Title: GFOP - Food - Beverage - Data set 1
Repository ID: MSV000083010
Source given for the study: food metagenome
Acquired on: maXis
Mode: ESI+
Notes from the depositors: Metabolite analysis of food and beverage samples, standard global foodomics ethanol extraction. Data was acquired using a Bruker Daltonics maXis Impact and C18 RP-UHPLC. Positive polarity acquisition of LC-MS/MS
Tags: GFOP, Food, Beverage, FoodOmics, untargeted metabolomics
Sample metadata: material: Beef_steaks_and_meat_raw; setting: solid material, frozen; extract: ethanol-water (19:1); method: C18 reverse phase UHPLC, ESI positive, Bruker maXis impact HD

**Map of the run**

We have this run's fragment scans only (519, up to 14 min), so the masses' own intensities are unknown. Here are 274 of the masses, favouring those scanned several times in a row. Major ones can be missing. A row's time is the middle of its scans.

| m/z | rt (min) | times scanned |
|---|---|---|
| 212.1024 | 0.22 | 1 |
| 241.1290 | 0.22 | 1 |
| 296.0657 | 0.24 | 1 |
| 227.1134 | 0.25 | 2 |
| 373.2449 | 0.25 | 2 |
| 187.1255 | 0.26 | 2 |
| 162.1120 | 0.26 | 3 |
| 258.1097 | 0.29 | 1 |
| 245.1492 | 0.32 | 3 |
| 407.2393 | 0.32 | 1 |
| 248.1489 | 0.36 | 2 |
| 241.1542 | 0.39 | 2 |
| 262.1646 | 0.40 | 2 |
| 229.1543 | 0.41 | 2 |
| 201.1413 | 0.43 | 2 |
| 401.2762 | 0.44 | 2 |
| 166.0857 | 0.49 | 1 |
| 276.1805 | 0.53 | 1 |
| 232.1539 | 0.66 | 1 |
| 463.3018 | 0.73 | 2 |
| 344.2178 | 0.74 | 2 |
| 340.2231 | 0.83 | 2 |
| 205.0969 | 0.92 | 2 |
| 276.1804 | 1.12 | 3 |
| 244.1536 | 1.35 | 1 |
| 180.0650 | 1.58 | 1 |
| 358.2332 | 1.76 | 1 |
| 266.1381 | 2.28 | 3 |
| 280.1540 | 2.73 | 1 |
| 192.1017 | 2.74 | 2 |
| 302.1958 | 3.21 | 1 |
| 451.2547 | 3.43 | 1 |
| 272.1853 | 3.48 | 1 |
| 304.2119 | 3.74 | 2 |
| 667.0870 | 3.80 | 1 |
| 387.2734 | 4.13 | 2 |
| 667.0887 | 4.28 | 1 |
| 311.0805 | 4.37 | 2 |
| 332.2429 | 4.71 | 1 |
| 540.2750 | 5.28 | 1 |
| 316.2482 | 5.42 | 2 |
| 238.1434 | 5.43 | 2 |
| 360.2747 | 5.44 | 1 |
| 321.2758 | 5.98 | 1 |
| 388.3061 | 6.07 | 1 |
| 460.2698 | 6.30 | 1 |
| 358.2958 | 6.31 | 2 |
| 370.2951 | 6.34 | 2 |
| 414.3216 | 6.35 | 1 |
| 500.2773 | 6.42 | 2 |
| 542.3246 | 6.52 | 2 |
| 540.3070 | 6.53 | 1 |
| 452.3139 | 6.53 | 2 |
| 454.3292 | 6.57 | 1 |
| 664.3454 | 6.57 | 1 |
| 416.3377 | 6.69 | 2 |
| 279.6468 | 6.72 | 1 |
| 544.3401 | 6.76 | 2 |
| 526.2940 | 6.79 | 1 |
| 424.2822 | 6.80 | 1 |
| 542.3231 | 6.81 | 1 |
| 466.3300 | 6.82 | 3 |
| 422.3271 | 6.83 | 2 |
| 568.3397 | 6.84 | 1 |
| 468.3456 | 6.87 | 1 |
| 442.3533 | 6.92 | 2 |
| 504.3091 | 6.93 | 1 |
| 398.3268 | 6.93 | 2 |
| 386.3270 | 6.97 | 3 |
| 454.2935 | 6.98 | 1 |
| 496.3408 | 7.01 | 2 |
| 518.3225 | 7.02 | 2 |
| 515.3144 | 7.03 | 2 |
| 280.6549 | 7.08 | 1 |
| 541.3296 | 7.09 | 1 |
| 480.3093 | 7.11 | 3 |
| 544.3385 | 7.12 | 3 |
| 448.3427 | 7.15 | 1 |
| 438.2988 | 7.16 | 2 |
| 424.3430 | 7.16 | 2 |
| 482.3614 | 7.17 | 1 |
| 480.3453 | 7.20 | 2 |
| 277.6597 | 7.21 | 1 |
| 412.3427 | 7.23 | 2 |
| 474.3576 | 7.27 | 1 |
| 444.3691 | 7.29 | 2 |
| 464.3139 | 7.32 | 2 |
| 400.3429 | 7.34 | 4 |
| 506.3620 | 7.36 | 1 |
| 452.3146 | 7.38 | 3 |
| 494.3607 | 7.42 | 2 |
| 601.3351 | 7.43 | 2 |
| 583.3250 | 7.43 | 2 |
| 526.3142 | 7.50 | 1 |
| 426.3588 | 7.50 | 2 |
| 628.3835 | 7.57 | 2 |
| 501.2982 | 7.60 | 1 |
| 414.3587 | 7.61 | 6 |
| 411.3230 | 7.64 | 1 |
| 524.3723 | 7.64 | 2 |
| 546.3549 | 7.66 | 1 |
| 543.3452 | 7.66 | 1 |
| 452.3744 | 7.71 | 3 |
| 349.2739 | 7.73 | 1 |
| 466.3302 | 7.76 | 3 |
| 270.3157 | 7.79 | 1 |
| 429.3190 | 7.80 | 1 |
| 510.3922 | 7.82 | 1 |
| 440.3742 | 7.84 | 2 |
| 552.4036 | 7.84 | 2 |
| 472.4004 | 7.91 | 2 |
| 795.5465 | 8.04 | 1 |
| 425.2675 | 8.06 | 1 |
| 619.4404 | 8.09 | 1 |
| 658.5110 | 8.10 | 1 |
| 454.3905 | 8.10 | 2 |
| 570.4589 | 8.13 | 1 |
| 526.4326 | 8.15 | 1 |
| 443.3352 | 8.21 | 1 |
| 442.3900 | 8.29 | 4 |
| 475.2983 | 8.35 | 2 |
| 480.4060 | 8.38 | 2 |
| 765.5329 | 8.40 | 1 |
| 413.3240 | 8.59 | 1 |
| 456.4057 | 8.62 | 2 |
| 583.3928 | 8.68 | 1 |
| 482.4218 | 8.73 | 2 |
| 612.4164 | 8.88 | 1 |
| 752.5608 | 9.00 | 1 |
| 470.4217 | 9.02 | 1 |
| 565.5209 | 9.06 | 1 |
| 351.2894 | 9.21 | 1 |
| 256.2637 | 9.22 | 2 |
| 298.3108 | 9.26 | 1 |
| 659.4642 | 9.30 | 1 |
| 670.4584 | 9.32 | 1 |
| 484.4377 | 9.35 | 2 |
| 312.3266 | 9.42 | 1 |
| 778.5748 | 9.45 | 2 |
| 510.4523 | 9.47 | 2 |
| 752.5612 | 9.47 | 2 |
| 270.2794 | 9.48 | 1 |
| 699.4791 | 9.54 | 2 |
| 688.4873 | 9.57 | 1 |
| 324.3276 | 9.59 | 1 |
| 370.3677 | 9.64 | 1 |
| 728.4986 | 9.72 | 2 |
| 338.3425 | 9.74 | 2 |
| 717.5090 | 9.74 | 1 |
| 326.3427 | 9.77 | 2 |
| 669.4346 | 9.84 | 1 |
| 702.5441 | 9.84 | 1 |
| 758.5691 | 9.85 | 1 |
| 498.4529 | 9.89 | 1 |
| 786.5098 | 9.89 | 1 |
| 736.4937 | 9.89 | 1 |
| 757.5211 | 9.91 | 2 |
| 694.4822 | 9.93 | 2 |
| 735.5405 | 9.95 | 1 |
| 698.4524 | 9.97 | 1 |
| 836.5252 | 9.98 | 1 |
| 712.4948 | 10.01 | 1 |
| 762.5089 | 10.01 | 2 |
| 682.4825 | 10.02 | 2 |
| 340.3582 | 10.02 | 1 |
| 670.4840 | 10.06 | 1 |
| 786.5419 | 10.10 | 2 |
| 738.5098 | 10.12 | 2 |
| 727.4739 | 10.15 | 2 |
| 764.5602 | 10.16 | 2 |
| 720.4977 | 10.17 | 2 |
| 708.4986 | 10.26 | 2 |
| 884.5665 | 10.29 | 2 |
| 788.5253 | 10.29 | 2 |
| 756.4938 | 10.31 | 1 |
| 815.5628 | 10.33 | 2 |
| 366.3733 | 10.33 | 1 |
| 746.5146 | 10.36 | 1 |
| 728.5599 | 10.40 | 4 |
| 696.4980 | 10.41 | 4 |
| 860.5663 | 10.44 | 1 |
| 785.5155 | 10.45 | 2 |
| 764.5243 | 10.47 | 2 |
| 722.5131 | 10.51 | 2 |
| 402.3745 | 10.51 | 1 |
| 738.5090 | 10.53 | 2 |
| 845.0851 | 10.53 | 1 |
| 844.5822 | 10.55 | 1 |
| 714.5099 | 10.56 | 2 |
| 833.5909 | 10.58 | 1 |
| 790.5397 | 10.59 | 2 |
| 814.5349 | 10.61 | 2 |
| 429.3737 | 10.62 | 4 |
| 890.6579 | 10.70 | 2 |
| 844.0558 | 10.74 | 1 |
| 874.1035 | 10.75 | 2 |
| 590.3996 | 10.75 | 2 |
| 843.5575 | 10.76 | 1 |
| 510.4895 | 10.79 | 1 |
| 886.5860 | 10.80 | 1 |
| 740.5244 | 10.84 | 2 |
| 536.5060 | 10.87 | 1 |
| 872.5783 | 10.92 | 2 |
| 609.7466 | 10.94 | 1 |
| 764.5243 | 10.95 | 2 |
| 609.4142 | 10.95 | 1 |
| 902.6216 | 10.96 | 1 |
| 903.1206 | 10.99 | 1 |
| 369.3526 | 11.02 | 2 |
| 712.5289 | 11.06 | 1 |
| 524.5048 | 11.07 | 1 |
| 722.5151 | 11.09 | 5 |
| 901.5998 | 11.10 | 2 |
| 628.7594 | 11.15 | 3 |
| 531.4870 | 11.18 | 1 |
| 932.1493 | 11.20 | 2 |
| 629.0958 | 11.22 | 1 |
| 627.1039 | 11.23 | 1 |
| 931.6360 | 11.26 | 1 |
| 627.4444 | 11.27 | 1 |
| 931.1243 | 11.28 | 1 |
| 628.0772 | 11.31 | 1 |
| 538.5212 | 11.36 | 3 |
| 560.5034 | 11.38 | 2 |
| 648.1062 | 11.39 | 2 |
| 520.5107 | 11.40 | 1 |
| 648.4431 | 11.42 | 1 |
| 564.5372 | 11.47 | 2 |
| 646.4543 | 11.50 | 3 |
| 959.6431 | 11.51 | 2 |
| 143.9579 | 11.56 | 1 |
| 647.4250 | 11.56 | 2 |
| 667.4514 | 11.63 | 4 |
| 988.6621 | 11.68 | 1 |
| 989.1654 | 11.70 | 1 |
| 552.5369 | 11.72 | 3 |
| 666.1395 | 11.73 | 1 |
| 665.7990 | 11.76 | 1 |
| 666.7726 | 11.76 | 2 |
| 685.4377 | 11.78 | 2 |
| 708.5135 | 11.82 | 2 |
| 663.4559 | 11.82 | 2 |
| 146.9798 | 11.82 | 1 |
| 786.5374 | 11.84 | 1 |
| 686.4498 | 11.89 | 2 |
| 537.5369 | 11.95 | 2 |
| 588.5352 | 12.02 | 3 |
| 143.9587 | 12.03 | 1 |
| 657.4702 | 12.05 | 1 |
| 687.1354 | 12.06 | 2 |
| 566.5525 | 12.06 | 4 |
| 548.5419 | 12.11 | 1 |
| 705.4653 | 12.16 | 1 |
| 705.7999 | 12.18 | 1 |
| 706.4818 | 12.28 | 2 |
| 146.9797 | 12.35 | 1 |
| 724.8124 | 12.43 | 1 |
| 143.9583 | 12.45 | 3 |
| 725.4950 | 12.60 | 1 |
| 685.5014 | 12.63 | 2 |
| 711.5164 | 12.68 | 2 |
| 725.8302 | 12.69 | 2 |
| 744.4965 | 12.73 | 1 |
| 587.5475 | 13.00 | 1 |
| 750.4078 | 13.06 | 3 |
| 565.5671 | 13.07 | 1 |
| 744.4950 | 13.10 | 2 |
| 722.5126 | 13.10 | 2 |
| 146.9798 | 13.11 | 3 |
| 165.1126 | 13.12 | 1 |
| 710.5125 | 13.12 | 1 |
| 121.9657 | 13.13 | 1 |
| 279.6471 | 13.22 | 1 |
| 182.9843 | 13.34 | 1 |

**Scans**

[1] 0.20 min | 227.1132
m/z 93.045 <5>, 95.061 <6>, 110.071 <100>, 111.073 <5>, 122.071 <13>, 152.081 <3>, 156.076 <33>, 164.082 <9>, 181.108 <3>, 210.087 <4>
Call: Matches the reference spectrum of Carnosine. Formula C9H14N4O3, ion [M+H]+, structure C(=O)(O)C(Cc1cnc[nH]1)N=C(O)CCN. (Organic acids and derivatives / Peptidomimetics).
Peak assignments: m/z 210.087 C9H12N3O3+; m/z 181.108 C8H13N4O+; m/z 164.082 C8H10N3O+; m/z 156.076 C6H10N3O2+; m/z 152.081 C7H10N3O+; m/z 122.071 C6H8N3+; m/z 110.071 C5H8N3+ histidine immonium; m/z 95.061 C5H7N2+; m/z 93.045 C5H5N2+

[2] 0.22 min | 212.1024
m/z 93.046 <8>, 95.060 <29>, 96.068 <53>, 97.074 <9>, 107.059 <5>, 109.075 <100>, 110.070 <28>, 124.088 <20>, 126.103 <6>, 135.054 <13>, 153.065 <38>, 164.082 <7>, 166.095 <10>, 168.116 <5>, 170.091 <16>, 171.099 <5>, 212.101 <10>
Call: Tentatively N-Acetyl-3-methylhistidine, CC(=O)NC(Cc1cncn1C)C(=O)O (C9H13N3O3, [M+H]+). (p = 0.68). Likely class: Carboxylic acids and derivatives.
Peak assignments: m/z 212.101 precursor; m/z 170.091 C7H12N3O2+; m/z 164.082 C8H10N3O+; m/z 153.065 C7H9N2O2+; m/z 126.103 C6H12N3+; m/z 110.070 C5H8N3+; m/z 109.075 C6H9N2+; m/z 95.060 C5H7N2+; m/z 93.046 C5H5N2+
Possible structures for C9H13N3O3 [M+H]+ (probability): N-Acetyl-3-methylhistidine, CC(=O)NC(Cc1cncn1C)C(=O)O 68%; N-Acetyl-1-methyl-histidine, CC(=O)NC(Cc1cn(C)cn1)C(=O)O 7%; other 25%

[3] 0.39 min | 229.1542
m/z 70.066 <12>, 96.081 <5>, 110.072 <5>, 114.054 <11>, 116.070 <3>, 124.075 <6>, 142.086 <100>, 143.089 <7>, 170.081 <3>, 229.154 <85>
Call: Tentatively Tmap, CC(C(=O)N1CCCC1C(=O)[O-])[N+](C)(C)C (C11H21N2O3, [M]+). (p = 0.69).
Peak assignments: m/z 229.154 precursor; m/z 142.086 C7H12NO2+; m/z 124.075 C7H10NO+; m/z 114.054 C5H8NO2+; m/z 96.081 C6H10N+
Possible structures (probability): Tmap, CC(C(=O)N1CCCC1C(=O)[O-])[N+](C)(C)C as [M]+ 69%; C[N+](C)(C)CCC(=O)N1CCCC1C(=O)O as [M]+ (in silico) 3%; other 28%

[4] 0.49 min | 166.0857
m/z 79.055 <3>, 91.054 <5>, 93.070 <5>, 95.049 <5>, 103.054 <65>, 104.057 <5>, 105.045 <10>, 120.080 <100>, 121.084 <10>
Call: Neutral formula C9H11NO2 ([M+H]+); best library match Phenylalanine, SMILES NC(Cc1ccccc1)C(=O)O. Stereochemistry is not determined. Belongs to Organic acids and derivatives > Carboxylic acids and derivatives.
Peak assignments: m/z 120.080 C8H10N+ phenylalanine immonium; m/z 103.054 C8H7+; m/z 95.049 C6H7O+; m/z 93.070 C7H9+ (piece *Cc1ccccc1); m/z 91.054 C7H7+ benzyl/tropylium; m/z 79.055 C6H7+ (piece *c1ccccc1)

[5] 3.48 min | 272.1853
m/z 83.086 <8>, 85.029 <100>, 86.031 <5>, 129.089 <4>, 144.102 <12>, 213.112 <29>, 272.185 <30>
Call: CAR 7:1, C14H25NO4, [M+H]+; acylcarnitine by its class-specific fragments.
Peak assignments: m/z 272.185 precursor; m/z 213.112 C11H17O4+; m/z 144.102 C7H14NO2+; m/z 85.029 C4H5O2+; m/z 83.086 C6H11+

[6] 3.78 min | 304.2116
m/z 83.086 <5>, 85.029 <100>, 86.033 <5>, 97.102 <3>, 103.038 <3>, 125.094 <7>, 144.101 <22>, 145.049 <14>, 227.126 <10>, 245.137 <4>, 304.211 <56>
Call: acylcarnitine; CAR 8:0;O; C15H29NO5; [M+H]+. The places of the oxygens and of any double bond are not determined.
Peak assignments: m/z 304.211 precursor; m/z 227.126 C12H19O4+; m/z 145.049 C6H9O4+; m/z 144.101 C7H14NO2+; m/z 85.029 C4H5O2+; m/z 83.086 C6H11+

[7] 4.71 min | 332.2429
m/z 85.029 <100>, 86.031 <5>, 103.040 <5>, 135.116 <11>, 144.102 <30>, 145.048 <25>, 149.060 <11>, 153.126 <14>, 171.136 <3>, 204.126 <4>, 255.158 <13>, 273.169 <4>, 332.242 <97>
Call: acylcarnitine; CAR 10:0;O; C17H33NO5; [M+H]+.
Peak assignments: m/z 332.242 precursor; m/z 273.169 C14H25O5+; m/z 255.158 C14H23O4+; m/z 153.126 C10H17O+; m/z 149.060 C9H9O2+; m/z 145.048 C6H9O4+; m/z 144.102 C7H14NO2+; m/z 135.116 C10H15+; m/z 85.029 C4H5O2+

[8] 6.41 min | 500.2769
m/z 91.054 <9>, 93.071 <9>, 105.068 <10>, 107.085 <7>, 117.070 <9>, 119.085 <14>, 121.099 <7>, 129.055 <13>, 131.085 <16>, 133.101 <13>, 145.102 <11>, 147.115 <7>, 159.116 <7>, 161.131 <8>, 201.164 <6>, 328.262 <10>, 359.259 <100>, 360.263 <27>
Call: Fragments are those of a lysophosphatidylethanolamine. Mass fits LPE 20:5, C25H42NO7P, as [M+H]+.
Peak assignments: m/z 359.259 C23H35O3+; m/z 328.262 C22H34NO+; m/z 201.164 C15H21+; m/z 159.116 C12H15+; m/z 133.101 C10H13+; m/z 131.085 C10H11+; m/z 129.055 C6H9O3+; m/z 119.085 C9H11+; m/z 117.070 C9H9+; m/z 107.085 C8H11+; m/z 93.071 C7H9+; m/z 91.054 C7H7+

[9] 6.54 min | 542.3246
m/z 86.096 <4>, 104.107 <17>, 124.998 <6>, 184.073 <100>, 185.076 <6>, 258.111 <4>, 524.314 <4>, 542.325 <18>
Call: [M+H]+ of LPC 20:5, C28H48NO7P (rule-based lipid annotation).
Peak assignments: m/z 542.325 precursor; m/z 184.073 C5H15NO4P+; m/z 104.107 C5H14NO+; m/z 86.096 C5H12N+

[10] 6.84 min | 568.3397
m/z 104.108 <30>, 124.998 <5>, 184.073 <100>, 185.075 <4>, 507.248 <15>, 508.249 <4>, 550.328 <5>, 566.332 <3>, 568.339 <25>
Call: Likely the lipid LPC 22:6 (C30H50NO7P, [M+H]+). (p = 0.82).
Peak assignments: m/z 568.339 precursor; m/z 550.328 C30H49NO6P+; m/z 184.073 C5H15NO4P+; m/z 104.108 C5H14NO+

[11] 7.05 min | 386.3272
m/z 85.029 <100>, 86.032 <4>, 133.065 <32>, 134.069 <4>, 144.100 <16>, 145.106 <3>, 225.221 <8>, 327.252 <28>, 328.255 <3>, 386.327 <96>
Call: [M+H]+ of CAR 15:0, C22H43NO4 (rule-based lipid annotation). The spectrum gives chain length, not branching or attachment site.
Peak assignments: m/z 386.327 precursor; m/z 327.252 C19H35O4+; m/z 225.221 C15H29O+; m/z 133.065 C9H9O+; m/z 85.029 C4H5O2+

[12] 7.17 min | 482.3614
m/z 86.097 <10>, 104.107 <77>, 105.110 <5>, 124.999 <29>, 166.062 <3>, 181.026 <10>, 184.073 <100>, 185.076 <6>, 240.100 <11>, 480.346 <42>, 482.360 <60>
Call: C24H52NO6P, [M+H]+: LPC O-16:0 or an isomer (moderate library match). Belongs to ether lysophosphatidylcholine.
Peak assignments: m/z 482.360 precursor; m/z 184.073 C5H15NO4P+; m/z 166.062 C5H13NO3P+; m/z 124.999 C2H6O4P+; m/z 104.107 C5H14NO+; m/z 86.097 C5H12N+

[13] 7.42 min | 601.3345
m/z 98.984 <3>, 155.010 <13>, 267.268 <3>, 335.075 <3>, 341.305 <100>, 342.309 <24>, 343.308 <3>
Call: Likely the lipid LPI 18:0 (C27H53O12P, [M+H]+). (p = 0.78).
Peak assignments: m/z 341.305 C21H41O3+; m/z 155.010 C3H8O5P+

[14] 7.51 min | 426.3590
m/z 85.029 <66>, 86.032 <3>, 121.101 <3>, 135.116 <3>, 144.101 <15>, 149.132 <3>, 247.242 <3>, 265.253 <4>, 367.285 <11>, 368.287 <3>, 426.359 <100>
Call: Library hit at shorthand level: CAR 18:1 | C25H47NO4 | [M+H]+. The chain is known only by its carbons and double bonds. Class: acylcarnitine.
Peak assignments: m/z 426.359 precursor; m/z 367.285 C22H39O4+; m/z 265.253 C18H33O+; m/z 247.242 C18H31+; m/z 144.101 C7H14NO2+; m/z 135.116 C10H15+; m/z 85.029 C4H5O2+

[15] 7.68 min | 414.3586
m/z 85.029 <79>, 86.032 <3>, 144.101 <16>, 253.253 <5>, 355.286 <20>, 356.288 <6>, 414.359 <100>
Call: Lipid: CAR 17:0 (C24H47NO4, [M+H]+). The spectrum gives chain length, not branching or attachment site.
Peak assignments: m/z 414.359 precursor; m/z 355.286 C21H39O4+; m/z 253.253 C17H33O+; m/z 144.101 C7H14NO2+; m/z 85.029 C4H5O2+

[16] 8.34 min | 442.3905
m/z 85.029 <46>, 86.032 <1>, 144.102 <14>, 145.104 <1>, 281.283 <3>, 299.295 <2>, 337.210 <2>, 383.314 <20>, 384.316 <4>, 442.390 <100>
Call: CAR 19:0, C26H51NO4, [M+H]+; acylcarnitine by its class-specific fragments. Branching and the place of the chain on the backbone are not determined.
Peak assignments: m/z 442.390 precursor; m/z 383.314 C23H43O4+; m/z 281.283 C19H37O+; m/z 144.102 C7H14NO2+; m/z 85.029 C4H5O2+

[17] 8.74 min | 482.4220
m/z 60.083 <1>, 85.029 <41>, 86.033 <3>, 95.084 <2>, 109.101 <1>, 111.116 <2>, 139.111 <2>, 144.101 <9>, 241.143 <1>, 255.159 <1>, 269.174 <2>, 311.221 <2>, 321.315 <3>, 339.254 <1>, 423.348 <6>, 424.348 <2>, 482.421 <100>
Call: Lipid: CAR 22:1 (C29H55NO4, [M+H]+).
Peak assignments: m/z 482.421 precursor; m/z 423.348 C26H47O4+; m/z 321.315 C22H41O+; m/z 311.221 C18H31O4+; m/z 144.101 C7H14NO2+; m/z 111.116 C8H15+; m/z 95.084 C7H11+; m/z 85.029 C4H5O2+

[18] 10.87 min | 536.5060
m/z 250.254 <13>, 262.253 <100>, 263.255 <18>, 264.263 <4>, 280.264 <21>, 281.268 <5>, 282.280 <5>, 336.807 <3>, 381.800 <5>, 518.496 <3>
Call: Tentatively the lipid Cer 34:2;O2 (C34H65NO3, [M+H]+). (p = 0.54).
Peak assignments: m/z 282.280 C18H36NO+; m/z 280.264 C18H34NO+; m/z 262.253 C18H32N+; m/z 250.254 C17H32N+

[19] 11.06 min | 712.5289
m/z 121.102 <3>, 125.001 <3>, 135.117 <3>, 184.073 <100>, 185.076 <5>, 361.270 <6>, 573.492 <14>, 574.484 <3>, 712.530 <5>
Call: ether phosphatidylcholine; PC O-32:4; C40H74NO7P; [M+H]+.
Peak assignments: m/z 712.530 precursor; m/z 184.073 C5H15NO4P+

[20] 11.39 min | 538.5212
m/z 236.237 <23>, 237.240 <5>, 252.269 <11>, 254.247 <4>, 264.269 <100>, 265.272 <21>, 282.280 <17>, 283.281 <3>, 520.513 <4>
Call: [M+H]+ of Cer 18:1;O2/16:0, C34H67NO3 (rule-based lipid annotation).
Peak assignments: m/z 282.280 C18H36NO+; m/z 264.269 C18H34N+; m/z 252.269 C17H34N+; m/z 236.237 C16H30N+

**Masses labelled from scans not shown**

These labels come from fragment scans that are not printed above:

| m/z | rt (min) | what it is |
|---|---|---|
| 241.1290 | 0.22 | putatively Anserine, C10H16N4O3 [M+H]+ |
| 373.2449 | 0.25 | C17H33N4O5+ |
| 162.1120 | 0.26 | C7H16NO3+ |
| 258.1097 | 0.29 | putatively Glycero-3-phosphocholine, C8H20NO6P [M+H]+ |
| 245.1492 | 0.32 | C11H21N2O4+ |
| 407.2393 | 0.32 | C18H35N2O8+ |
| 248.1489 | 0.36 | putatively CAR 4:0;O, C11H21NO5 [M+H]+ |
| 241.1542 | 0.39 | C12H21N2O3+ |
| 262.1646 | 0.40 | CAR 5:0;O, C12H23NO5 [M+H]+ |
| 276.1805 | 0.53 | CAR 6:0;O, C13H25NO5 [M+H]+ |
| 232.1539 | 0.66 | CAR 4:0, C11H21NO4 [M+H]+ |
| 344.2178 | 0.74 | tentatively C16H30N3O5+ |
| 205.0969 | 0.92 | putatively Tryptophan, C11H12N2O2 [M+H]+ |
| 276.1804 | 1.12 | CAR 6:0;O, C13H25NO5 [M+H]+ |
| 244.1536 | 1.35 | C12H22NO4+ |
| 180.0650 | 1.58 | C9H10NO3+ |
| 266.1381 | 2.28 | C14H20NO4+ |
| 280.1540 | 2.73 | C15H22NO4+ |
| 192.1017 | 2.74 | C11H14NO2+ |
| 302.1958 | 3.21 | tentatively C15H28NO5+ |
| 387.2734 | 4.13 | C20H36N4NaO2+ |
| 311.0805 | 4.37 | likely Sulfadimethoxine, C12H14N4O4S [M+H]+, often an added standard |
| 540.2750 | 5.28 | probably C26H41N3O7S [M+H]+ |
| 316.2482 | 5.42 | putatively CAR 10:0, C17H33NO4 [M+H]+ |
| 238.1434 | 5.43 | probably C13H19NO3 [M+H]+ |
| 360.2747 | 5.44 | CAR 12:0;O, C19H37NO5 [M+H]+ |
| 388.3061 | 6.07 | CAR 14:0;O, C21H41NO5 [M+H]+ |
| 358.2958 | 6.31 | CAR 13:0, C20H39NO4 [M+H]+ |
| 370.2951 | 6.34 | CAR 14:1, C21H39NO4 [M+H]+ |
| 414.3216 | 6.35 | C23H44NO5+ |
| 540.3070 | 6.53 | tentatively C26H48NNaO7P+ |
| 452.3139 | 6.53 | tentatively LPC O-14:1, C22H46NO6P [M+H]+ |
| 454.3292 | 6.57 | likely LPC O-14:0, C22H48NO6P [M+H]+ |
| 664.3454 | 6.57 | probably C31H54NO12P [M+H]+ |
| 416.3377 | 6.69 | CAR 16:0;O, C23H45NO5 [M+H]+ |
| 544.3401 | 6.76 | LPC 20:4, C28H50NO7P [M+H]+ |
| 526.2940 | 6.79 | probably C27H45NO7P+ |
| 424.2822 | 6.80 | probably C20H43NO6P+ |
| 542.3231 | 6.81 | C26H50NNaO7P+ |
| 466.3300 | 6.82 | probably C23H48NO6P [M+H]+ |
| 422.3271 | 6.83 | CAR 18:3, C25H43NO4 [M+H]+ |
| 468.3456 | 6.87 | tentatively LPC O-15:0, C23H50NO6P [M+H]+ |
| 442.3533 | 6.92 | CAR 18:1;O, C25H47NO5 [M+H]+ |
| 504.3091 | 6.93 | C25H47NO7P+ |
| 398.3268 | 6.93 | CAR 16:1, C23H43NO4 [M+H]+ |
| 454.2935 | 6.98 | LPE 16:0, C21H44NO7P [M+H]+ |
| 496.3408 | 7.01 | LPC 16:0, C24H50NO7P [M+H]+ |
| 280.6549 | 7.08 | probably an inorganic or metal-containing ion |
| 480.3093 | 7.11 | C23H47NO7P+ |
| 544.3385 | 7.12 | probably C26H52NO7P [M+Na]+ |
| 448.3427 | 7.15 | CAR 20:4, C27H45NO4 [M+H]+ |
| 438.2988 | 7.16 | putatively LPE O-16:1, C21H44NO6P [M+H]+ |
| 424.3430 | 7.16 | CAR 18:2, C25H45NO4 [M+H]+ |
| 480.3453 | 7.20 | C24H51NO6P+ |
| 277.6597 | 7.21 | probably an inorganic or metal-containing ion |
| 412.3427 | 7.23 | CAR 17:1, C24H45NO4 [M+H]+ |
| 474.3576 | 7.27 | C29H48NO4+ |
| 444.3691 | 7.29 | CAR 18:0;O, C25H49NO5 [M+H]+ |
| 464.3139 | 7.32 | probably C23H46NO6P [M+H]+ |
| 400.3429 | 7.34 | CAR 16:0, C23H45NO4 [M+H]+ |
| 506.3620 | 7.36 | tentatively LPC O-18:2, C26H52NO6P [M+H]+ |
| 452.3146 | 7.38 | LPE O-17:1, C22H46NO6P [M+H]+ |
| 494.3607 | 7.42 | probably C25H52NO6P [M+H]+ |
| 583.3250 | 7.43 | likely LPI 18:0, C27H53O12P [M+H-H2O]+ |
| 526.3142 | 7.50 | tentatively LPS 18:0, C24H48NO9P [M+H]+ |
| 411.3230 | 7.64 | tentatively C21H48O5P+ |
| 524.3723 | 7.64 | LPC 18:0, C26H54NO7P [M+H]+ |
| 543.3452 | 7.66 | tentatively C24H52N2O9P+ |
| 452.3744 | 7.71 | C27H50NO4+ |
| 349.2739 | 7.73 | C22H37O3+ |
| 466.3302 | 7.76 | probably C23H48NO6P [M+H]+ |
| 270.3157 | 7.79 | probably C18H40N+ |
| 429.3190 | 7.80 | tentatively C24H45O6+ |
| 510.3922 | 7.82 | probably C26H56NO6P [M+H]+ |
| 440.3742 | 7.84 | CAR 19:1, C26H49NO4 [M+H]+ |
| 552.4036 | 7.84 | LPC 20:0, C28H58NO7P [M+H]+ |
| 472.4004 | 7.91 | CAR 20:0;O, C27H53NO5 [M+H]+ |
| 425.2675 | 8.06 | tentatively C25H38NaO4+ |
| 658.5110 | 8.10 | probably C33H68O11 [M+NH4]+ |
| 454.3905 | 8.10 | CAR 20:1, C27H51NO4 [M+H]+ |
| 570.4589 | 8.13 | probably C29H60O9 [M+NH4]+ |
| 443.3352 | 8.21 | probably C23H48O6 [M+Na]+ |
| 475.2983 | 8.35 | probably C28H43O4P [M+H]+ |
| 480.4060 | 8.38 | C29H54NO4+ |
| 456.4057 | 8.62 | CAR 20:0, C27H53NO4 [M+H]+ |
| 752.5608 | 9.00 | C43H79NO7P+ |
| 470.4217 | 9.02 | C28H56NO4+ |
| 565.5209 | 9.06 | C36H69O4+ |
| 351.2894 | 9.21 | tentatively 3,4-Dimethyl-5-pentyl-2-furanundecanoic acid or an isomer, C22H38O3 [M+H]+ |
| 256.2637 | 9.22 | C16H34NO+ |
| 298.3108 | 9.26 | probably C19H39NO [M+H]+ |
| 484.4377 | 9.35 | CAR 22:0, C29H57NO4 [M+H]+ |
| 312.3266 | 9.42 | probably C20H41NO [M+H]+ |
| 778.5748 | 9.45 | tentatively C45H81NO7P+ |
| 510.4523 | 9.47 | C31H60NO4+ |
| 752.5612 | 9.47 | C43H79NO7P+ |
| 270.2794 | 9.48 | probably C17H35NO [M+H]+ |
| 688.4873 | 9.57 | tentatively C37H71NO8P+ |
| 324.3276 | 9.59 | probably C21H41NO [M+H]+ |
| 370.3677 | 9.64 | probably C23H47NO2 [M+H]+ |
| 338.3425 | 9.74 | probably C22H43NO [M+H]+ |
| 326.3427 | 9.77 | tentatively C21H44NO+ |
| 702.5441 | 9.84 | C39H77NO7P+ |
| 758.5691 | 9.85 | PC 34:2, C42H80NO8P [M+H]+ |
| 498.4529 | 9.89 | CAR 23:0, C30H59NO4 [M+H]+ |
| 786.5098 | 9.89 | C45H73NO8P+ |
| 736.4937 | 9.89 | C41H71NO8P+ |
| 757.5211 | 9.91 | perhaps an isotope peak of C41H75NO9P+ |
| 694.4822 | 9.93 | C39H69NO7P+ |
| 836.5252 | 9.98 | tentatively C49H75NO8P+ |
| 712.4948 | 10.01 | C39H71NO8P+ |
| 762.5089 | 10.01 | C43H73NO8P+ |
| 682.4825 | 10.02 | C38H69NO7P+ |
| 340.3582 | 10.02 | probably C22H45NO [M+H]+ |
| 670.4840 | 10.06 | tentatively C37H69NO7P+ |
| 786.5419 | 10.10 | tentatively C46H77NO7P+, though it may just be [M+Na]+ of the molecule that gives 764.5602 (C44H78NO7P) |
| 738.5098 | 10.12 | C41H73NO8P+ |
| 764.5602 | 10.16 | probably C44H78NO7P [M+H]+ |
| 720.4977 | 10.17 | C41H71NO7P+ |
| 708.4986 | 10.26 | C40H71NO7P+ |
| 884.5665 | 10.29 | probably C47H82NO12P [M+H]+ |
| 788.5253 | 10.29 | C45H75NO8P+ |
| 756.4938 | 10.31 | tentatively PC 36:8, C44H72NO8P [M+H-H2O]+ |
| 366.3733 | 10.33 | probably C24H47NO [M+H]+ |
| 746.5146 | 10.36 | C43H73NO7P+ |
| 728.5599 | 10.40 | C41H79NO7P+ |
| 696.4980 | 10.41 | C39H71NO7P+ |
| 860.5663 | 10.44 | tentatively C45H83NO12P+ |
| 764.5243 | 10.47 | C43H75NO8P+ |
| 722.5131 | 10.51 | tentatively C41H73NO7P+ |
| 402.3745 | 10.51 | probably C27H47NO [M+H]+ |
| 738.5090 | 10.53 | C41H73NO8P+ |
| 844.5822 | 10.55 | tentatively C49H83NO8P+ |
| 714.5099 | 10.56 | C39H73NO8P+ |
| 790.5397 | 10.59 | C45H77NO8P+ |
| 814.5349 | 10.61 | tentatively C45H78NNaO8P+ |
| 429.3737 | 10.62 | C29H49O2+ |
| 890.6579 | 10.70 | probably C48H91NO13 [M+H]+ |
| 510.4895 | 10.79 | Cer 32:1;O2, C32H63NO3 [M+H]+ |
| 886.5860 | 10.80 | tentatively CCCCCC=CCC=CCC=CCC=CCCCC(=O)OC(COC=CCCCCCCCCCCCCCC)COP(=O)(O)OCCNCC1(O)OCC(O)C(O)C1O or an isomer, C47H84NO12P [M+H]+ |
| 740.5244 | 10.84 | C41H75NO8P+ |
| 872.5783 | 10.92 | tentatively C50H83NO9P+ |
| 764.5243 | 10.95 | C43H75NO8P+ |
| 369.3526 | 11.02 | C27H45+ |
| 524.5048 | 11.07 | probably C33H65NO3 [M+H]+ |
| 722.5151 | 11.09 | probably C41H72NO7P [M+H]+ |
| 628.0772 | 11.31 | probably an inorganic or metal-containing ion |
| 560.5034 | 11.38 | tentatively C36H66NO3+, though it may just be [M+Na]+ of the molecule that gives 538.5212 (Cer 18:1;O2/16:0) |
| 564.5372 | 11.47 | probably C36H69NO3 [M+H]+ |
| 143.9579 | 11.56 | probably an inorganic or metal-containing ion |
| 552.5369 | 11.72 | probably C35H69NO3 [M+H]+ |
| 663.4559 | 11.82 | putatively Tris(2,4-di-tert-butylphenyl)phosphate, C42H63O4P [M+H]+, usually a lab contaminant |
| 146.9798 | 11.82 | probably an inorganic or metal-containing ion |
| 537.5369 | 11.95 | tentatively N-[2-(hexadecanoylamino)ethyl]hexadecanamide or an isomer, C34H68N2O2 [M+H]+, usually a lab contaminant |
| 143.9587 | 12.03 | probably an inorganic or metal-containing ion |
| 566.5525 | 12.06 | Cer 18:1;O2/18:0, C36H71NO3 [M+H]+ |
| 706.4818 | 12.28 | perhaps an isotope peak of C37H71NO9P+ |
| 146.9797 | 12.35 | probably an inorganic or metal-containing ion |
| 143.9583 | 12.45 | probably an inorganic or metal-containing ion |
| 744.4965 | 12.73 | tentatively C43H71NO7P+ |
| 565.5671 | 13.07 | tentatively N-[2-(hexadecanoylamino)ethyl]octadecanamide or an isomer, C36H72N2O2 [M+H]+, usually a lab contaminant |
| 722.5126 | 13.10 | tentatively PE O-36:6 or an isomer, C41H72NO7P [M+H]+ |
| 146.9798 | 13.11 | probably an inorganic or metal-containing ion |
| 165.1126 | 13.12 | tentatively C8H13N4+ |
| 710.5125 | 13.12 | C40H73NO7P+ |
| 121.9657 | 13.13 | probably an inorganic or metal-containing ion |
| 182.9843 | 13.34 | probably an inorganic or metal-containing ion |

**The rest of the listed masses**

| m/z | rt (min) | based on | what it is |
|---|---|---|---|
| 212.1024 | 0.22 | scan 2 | tentatively N-Acetyl-3-methylhistidine, C9H13N3O3 [M+H]+ |
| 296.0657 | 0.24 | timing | probably [M+K]+ of the molecule that gives 258.1097 (putatively Glycero-3-phosphocholine) |
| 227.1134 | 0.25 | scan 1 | putatively Carnosine, C9H14N4O3 [M+H]+ |
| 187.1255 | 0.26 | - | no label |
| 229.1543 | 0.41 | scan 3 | tentatively Tmap, C11H21N2O3 [M]+ |
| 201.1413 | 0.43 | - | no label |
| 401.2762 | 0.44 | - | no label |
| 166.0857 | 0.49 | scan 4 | putatively Phenylalanine, C9H11NO2 [M+H]+ |
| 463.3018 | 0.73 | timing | probably [2M+H]+ of the molecule that gives 232.1539 (CAR 4:0) |
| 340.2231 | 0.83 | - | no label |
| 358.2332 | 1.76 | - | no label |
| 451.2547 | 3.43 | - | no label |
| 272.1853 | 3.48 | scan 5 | CAR 7:1, C14H25NO4 [M+H]+ |
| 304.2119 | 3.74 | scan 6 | CAR 8:0;O, C15H29NO5 [M+H]+ |
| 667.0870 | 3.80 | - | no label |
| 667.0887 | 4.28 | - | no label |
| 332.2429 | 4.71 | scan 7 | CAR 10:0;O, C17H33NO5 [M+H]+ |
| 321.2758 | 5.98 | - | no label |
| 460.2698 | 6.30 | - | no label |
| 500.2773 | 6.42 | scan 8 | LPE 20:5, C25H42NO7P [M+H]+ |
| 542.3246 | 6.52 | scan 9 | LPC 20:5, C28H48NO7P [M+H]+ |
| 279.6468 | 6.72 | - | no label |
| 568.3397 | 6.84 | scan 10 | likely LPC 22:6, C30H50NO7P [M+H]+ |
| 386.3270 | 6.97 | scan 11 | CAR 15:0, C22H43NO4 [M+H]+ |
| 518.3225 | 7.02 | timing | probably [M+Na]+ of the molecule that gives 496.3408 (LPC 16:0) |
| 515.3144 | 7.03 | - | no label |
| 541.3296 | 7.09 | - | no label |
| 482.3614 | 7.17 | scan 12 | tentatively LPC O-16:0 or an isomer, C24H52NO6P [M+H]+ |
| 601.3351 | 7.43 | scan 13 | likely LPI 18:0, C27H53O12P [M+H]+ |
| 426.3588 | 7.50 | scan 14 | putatively CAR 18:1, C25H47NO4 [M+H]+ |
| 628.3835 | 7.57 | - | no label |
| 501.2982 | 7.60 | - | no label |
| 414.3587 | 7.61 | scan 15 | CAR 17:0, C24H47NO4 [M+H]+ |
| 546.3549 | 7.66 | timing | probably [M+Na]+ of the molecule that gives 524.3723 (LPC 18:0) |
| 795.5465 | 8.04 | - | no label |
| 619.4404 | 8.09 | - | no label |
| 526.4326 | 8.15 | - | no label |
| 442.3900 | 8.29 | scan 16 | CAR 19:0, C26H51NO4 [M+H]+ |
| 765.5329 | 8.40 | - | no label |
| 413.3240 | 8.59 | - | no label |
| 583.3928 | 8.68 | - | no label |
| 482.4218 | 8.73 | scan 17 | CAR 22:1, C29H55NO4 [M+H]+ |
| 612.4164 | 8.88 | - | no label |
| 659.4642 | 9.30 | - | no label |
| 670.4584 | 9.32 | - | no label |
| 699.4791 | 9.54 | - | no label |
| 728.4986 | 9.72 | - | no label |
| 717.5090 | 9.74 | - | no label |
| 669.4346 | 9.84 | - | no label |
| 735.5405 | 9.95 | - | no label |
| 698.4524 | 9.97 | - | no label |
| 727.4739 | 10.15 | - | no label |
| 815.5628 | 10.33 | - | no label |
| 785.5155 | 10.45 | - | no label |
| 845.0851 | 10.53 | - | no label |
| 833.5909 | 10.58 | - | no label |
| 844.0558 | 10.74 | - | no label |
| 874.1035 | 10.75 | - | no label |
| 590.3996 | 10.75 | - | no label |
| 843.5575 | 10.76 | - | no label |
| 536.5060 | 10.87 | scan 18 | tentatively Cer 34:2;O2, C34H65NO3 [M+H]+ |
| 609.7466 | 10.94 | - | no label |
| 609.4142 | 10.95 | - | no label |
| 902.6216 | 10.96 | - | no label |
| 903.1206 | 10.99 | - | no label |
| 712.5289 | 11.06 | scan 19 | PC O-32:4, C40H74NO7P [M+H]+ |
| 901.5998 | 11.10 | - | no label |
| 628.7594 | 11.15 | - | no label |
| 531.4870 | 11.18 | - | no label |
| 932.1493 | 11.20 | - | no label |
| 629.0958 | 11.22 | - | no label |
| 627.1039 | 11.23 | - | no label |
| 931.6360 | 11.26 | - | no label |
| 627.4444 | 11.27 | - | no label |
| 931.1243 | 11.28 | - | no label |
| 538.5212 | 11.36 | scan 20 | Cer 18:1;O2/16:0, C34H67NO3 [M+H]+ |
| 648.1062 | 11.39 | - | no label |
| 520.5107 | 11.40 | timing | probably [M+H-H2O]+ of the molecule that gives 538.5212 (Cer 18:1;O2/16:0) |
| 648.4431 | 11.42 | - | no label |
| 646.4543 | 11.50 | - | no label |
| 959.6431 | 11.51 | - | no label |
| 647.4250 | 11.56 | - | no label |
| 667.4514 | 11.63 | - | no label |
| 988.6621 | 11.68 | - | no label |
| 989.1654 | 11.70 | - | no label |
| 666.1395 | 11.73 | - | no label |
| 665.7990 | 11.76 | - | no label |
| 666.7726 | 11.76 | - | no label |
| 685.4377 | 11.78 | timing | probably [M+Na]+ of the molecule that gives 663.4559 (putatively Tris(2,4-di-tert-butylphenyl)phosphate), usually a lab contaminant |
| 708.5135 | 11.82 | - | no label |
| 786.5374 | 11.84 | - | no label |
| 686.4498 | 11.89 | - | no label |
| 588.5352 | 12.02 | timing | probably [M+Na]+ of the molecule that gives 566.5525 (Cer 18:1;O2/18:0) |
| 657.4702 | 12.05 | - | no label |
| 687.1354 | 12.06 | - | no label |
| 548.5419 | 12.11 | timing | probably [M+H-H2O]+ of the molecule that gives 566.5525 (Cer 18:1;O2/18:0) |
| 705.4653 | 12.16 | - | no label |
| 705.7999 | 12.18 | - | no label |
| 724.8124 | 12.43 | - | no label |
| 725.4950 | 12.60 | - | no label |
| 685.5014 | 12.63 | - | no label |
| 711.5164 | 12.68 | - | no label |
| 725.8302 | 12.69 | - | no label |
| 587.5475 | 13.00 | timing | probably [M+Na]+ of the molecule that gives 565.5671 (tentatively N-[2-(hexadecanoylamino)ethyl]octadecanamide or an isomer), usually a lab contaminant |
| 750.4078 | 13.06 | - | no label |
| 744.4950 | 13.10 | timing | probably [M+Na]+ of the molecule that gives 722.5126 (tentatively PE O-36:6 or an isomer) |
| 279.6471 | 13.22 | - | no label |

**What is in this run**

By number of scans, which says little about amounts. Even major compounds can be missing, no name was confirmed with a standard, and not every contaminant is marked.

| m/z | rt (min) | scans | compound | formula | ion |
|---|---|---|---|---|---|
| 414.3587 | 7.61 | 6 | CAR 17:0 | C24H47NO4 | [M+H]+ |
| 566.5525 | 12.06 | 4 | Cer 18:1;O2/18:0 | C36H71NO3 | [M+H]+ |
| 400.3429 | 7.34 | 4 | CAR 16:0 | C23H45NO4 | [M+H]+ |
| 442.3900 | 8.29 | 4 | CAR 19:0 | C26H51NO4 | [M+H]+ |
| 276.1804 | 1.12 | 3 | CAR 6:0;O | C13H25NO5 | [M+H]+ |
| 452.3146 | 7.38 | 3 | LPE O-17:1 | C22H46NO6P | [M+H]+ |
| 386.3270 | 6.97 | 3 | CAR 15:0 | C22H43NO4 | [M+H]+ |
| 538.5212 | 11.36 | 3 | Cer 18:1;O2/16:0 | C34H67NO3 | [M+H]+ |
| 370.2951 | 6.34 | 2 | CAR 14:1 | C21H39NO4 | [M+H]+ |
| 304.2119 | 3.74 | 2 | CAR 8:0;O | C15H29NO5 | [M+H]+ |
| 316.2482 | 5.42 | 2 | putatively CAR 10:0 | C17H33NO4 | [M+H]+ |
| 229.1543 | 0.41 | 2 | tentatively Tmap | C11H21N2O3 | [M]+ |
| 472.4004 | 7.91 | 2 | CAR 20:0;O | C27H53NO5 | [M+H]+ |
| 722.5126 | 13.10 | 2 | tentatively PE O-36:6 or an isomer | C41H72NO7P | [M+H]+ |
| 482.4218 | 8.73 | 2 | CAR 22:1 | C29H55NO4 | [M+H]+ |
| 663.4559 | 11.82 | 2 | putatively Tris(2,4-di-tert-butylphenyl)phosphate, usually a lab contaminant | C42H63O4P | [M+H]+ |
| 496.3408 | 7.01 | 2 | LPC 16:0 | C24H50NO7P | [M+H]+ |
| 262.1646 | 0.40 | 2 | CAR 5:0;O | C12H23NO5 | [M+H]+ |
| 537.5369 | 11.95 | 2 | tentatively N-[2-(hexadecanoylamino)ethyl]hexadecanamide or an isomer, usually a lab contaminant | C34H68N2O2 | [M+H]+ |
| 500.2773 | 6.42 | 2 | LPE 20:5 | C25H42NO7P | [M+H]+ |
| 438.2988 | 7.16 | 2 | putatively LPE O-16:1 | C21H44NO6P | [M+H]+ |
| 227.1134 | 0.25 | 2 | putatively Carnosine | C9H14N4O3 | [M+H]+ |
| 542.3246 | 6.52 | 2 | LPC 20:5 | C28H48NO7P | [M+H]+ |
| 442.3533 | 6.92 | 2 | CAR 18:1;O | C25H47NO5 | [M+H]+ |
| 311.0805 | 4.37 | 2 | likely Sulfadimethoxine, often an added standard | C12H14N4O4S | [M+H]+ |
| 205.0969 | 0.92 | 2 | putatively Tryptophan | C11H12N2O2 | [M+H]+ |
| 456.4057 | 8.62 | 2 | CAR 20:0 | C27H53NO4 | [M+H]+ |
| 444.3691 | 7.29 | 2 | CAR 18:0;O | C25H49NO5 | [M+H]+ |
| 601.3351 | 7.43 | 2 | likely LPI 18:0 | C27H53O12P | [M+H]+ |
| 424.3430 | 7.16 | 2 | CAR 18:2 | C25H45NO4 | [M+H]+ |
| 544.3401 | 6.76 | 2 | LPC 20:4 | C28H50NO7P | [M+H]+ |
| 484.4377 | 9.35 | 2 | CAR 22:0 | C29H57NO4 | [M+H]+ |
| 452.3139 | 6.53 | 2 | tentatively LPC O-14:1 | C22H46NO6P | [M+H]+ |
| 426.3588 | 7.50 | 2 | putatively CAR 18:1 | C25H47NO4 | [M+H]+ |
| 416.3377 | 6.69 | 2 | CAR 16:0;O | C23H45NO5 | [M+H]+ |
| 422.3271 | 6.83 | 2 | CAR 18:3 | C25H43NO4 | [M+H]+ |
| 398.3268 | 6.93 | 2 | CAR 16:1 | C23H43NO4 | [M+H]+ |
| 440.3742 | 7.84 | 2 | CAR 19:1 | C26H49NO4 | [M+H]+ |
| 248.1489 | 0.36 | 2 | putatively CAR 4:0;O | C11H21NO5 | [M+H]+ |
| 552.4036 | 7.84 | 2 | LPC 20:0 | C28H58NO7P | [M+H]+ |
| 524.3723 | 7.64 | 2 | LPC 18:0 | C26H54NO7P | [M+H]+ |
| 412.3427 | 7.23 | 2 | CAR 17:1 | C24H45NO4 | [M+H]+ |
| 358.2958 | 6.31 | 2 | CAR 13:0 | C20H39NO4 | [M+H]+ |
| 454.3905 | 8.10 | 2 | CAR 20:1 | C27H51NO4 | [M+H]+ |
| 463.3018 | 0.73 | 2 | CAR 4:0 | C11H21NO4 | probably [2M+H]+ |
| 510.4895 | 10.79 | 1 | Cer 32:1;O2 | C32H63NO3 | [M+H]+ |
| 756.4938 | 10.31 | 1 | tentatively PC 36:8 | C44H72NO8P | [M+H-H2O]+ |
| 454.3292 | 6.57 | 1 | likely LPC O-14:0 | C22H48NO6P | [M+H]+ |
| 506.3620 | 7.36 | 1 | tentatively LPC O-18:2 | C26H52NO6P | [M+H]+ |
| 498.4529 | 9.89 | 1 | CAR 23:0 | C30H59NO4 | [M+H]+ |
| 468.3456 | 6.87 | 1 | tentatively LPC O-15:0 | C23H50NO6P | [M+H]+ |
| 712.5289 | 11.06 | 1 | PC O-32:4 | C40H74NO7P | [M+H]+ |
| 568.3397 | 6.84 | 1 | likely LPC 22:6 | C30H50NO7P | [M+H]+ |
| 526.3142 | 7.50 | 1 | tentatively LPS 18:0 | C24H48NO9P | [M+H]+ |
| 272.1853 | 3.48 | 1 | CAR 7:1 | C14H25NO4 | [M+H]+ |
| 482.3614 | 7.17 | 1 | tentatively LPC O-16:0 or an isomer | C24H52NO6P | [M+H]+ |
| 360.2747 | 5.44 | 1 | CAR 12:0;O | C19H37NO5 | [M+H]+ |
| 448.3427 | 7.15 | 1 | CAR 20:4 | C27H45NO4 | [M+H]+ |
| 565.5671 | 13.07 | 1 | tentatively N-[2-(hexadecanoylamino)ethyl]octadecanamide or an isomer, usually a lab contaminant | C36H72N2O2 | [M+H]+ |
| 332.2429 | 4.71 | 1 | CAR 10:0;O | C17H33NO5 | [M+H]+ |
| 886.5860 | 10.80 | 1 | tentatively CCCCCC=CCC=CCC=CCC=CCCCC(=O)OC(COC=CCCCCCCCCCCCCCC)COP(=O)(O)OCCNCC1(O)OCC(O)C(O)C1O or an isomer | C47H84NO12P | [M+H]+ |
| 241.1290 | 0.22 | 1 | putatively Anserine | C10H16N4O3 | [M+H]+ |
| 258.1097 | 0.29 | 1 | putatively Glycero-3-phosphocholine | C8H20NO6P | [M+H]+ |
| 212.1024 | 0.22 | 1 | tentatively N-Acetyl-3-methylhistidine | C9H13N3O3 | [M+H]+ |
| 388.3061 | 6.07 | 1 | CAR 14:0;O | C21H41NO5 | [M+H]+ |
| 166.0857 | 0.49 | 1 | putatively Phenylalanine | C9H11NO2 | [M+H]+ |
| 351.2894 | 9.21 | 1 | tentatively 3,4-Dimethyl-5-pentyl-2-furanundecanoic acid or an isomer | C22H38O3 | [M+H]+ |
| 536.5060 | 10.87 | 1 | tentatively Cer 34:2;O2 | C34H65NO3 | [M+H]+ |
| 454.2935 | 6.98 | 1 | LPE 16:0 | C21H44NO7P | [M+H]+ |
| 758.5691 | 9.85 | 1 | PC 34:2 | C42H80NO8P | [M+H]+ |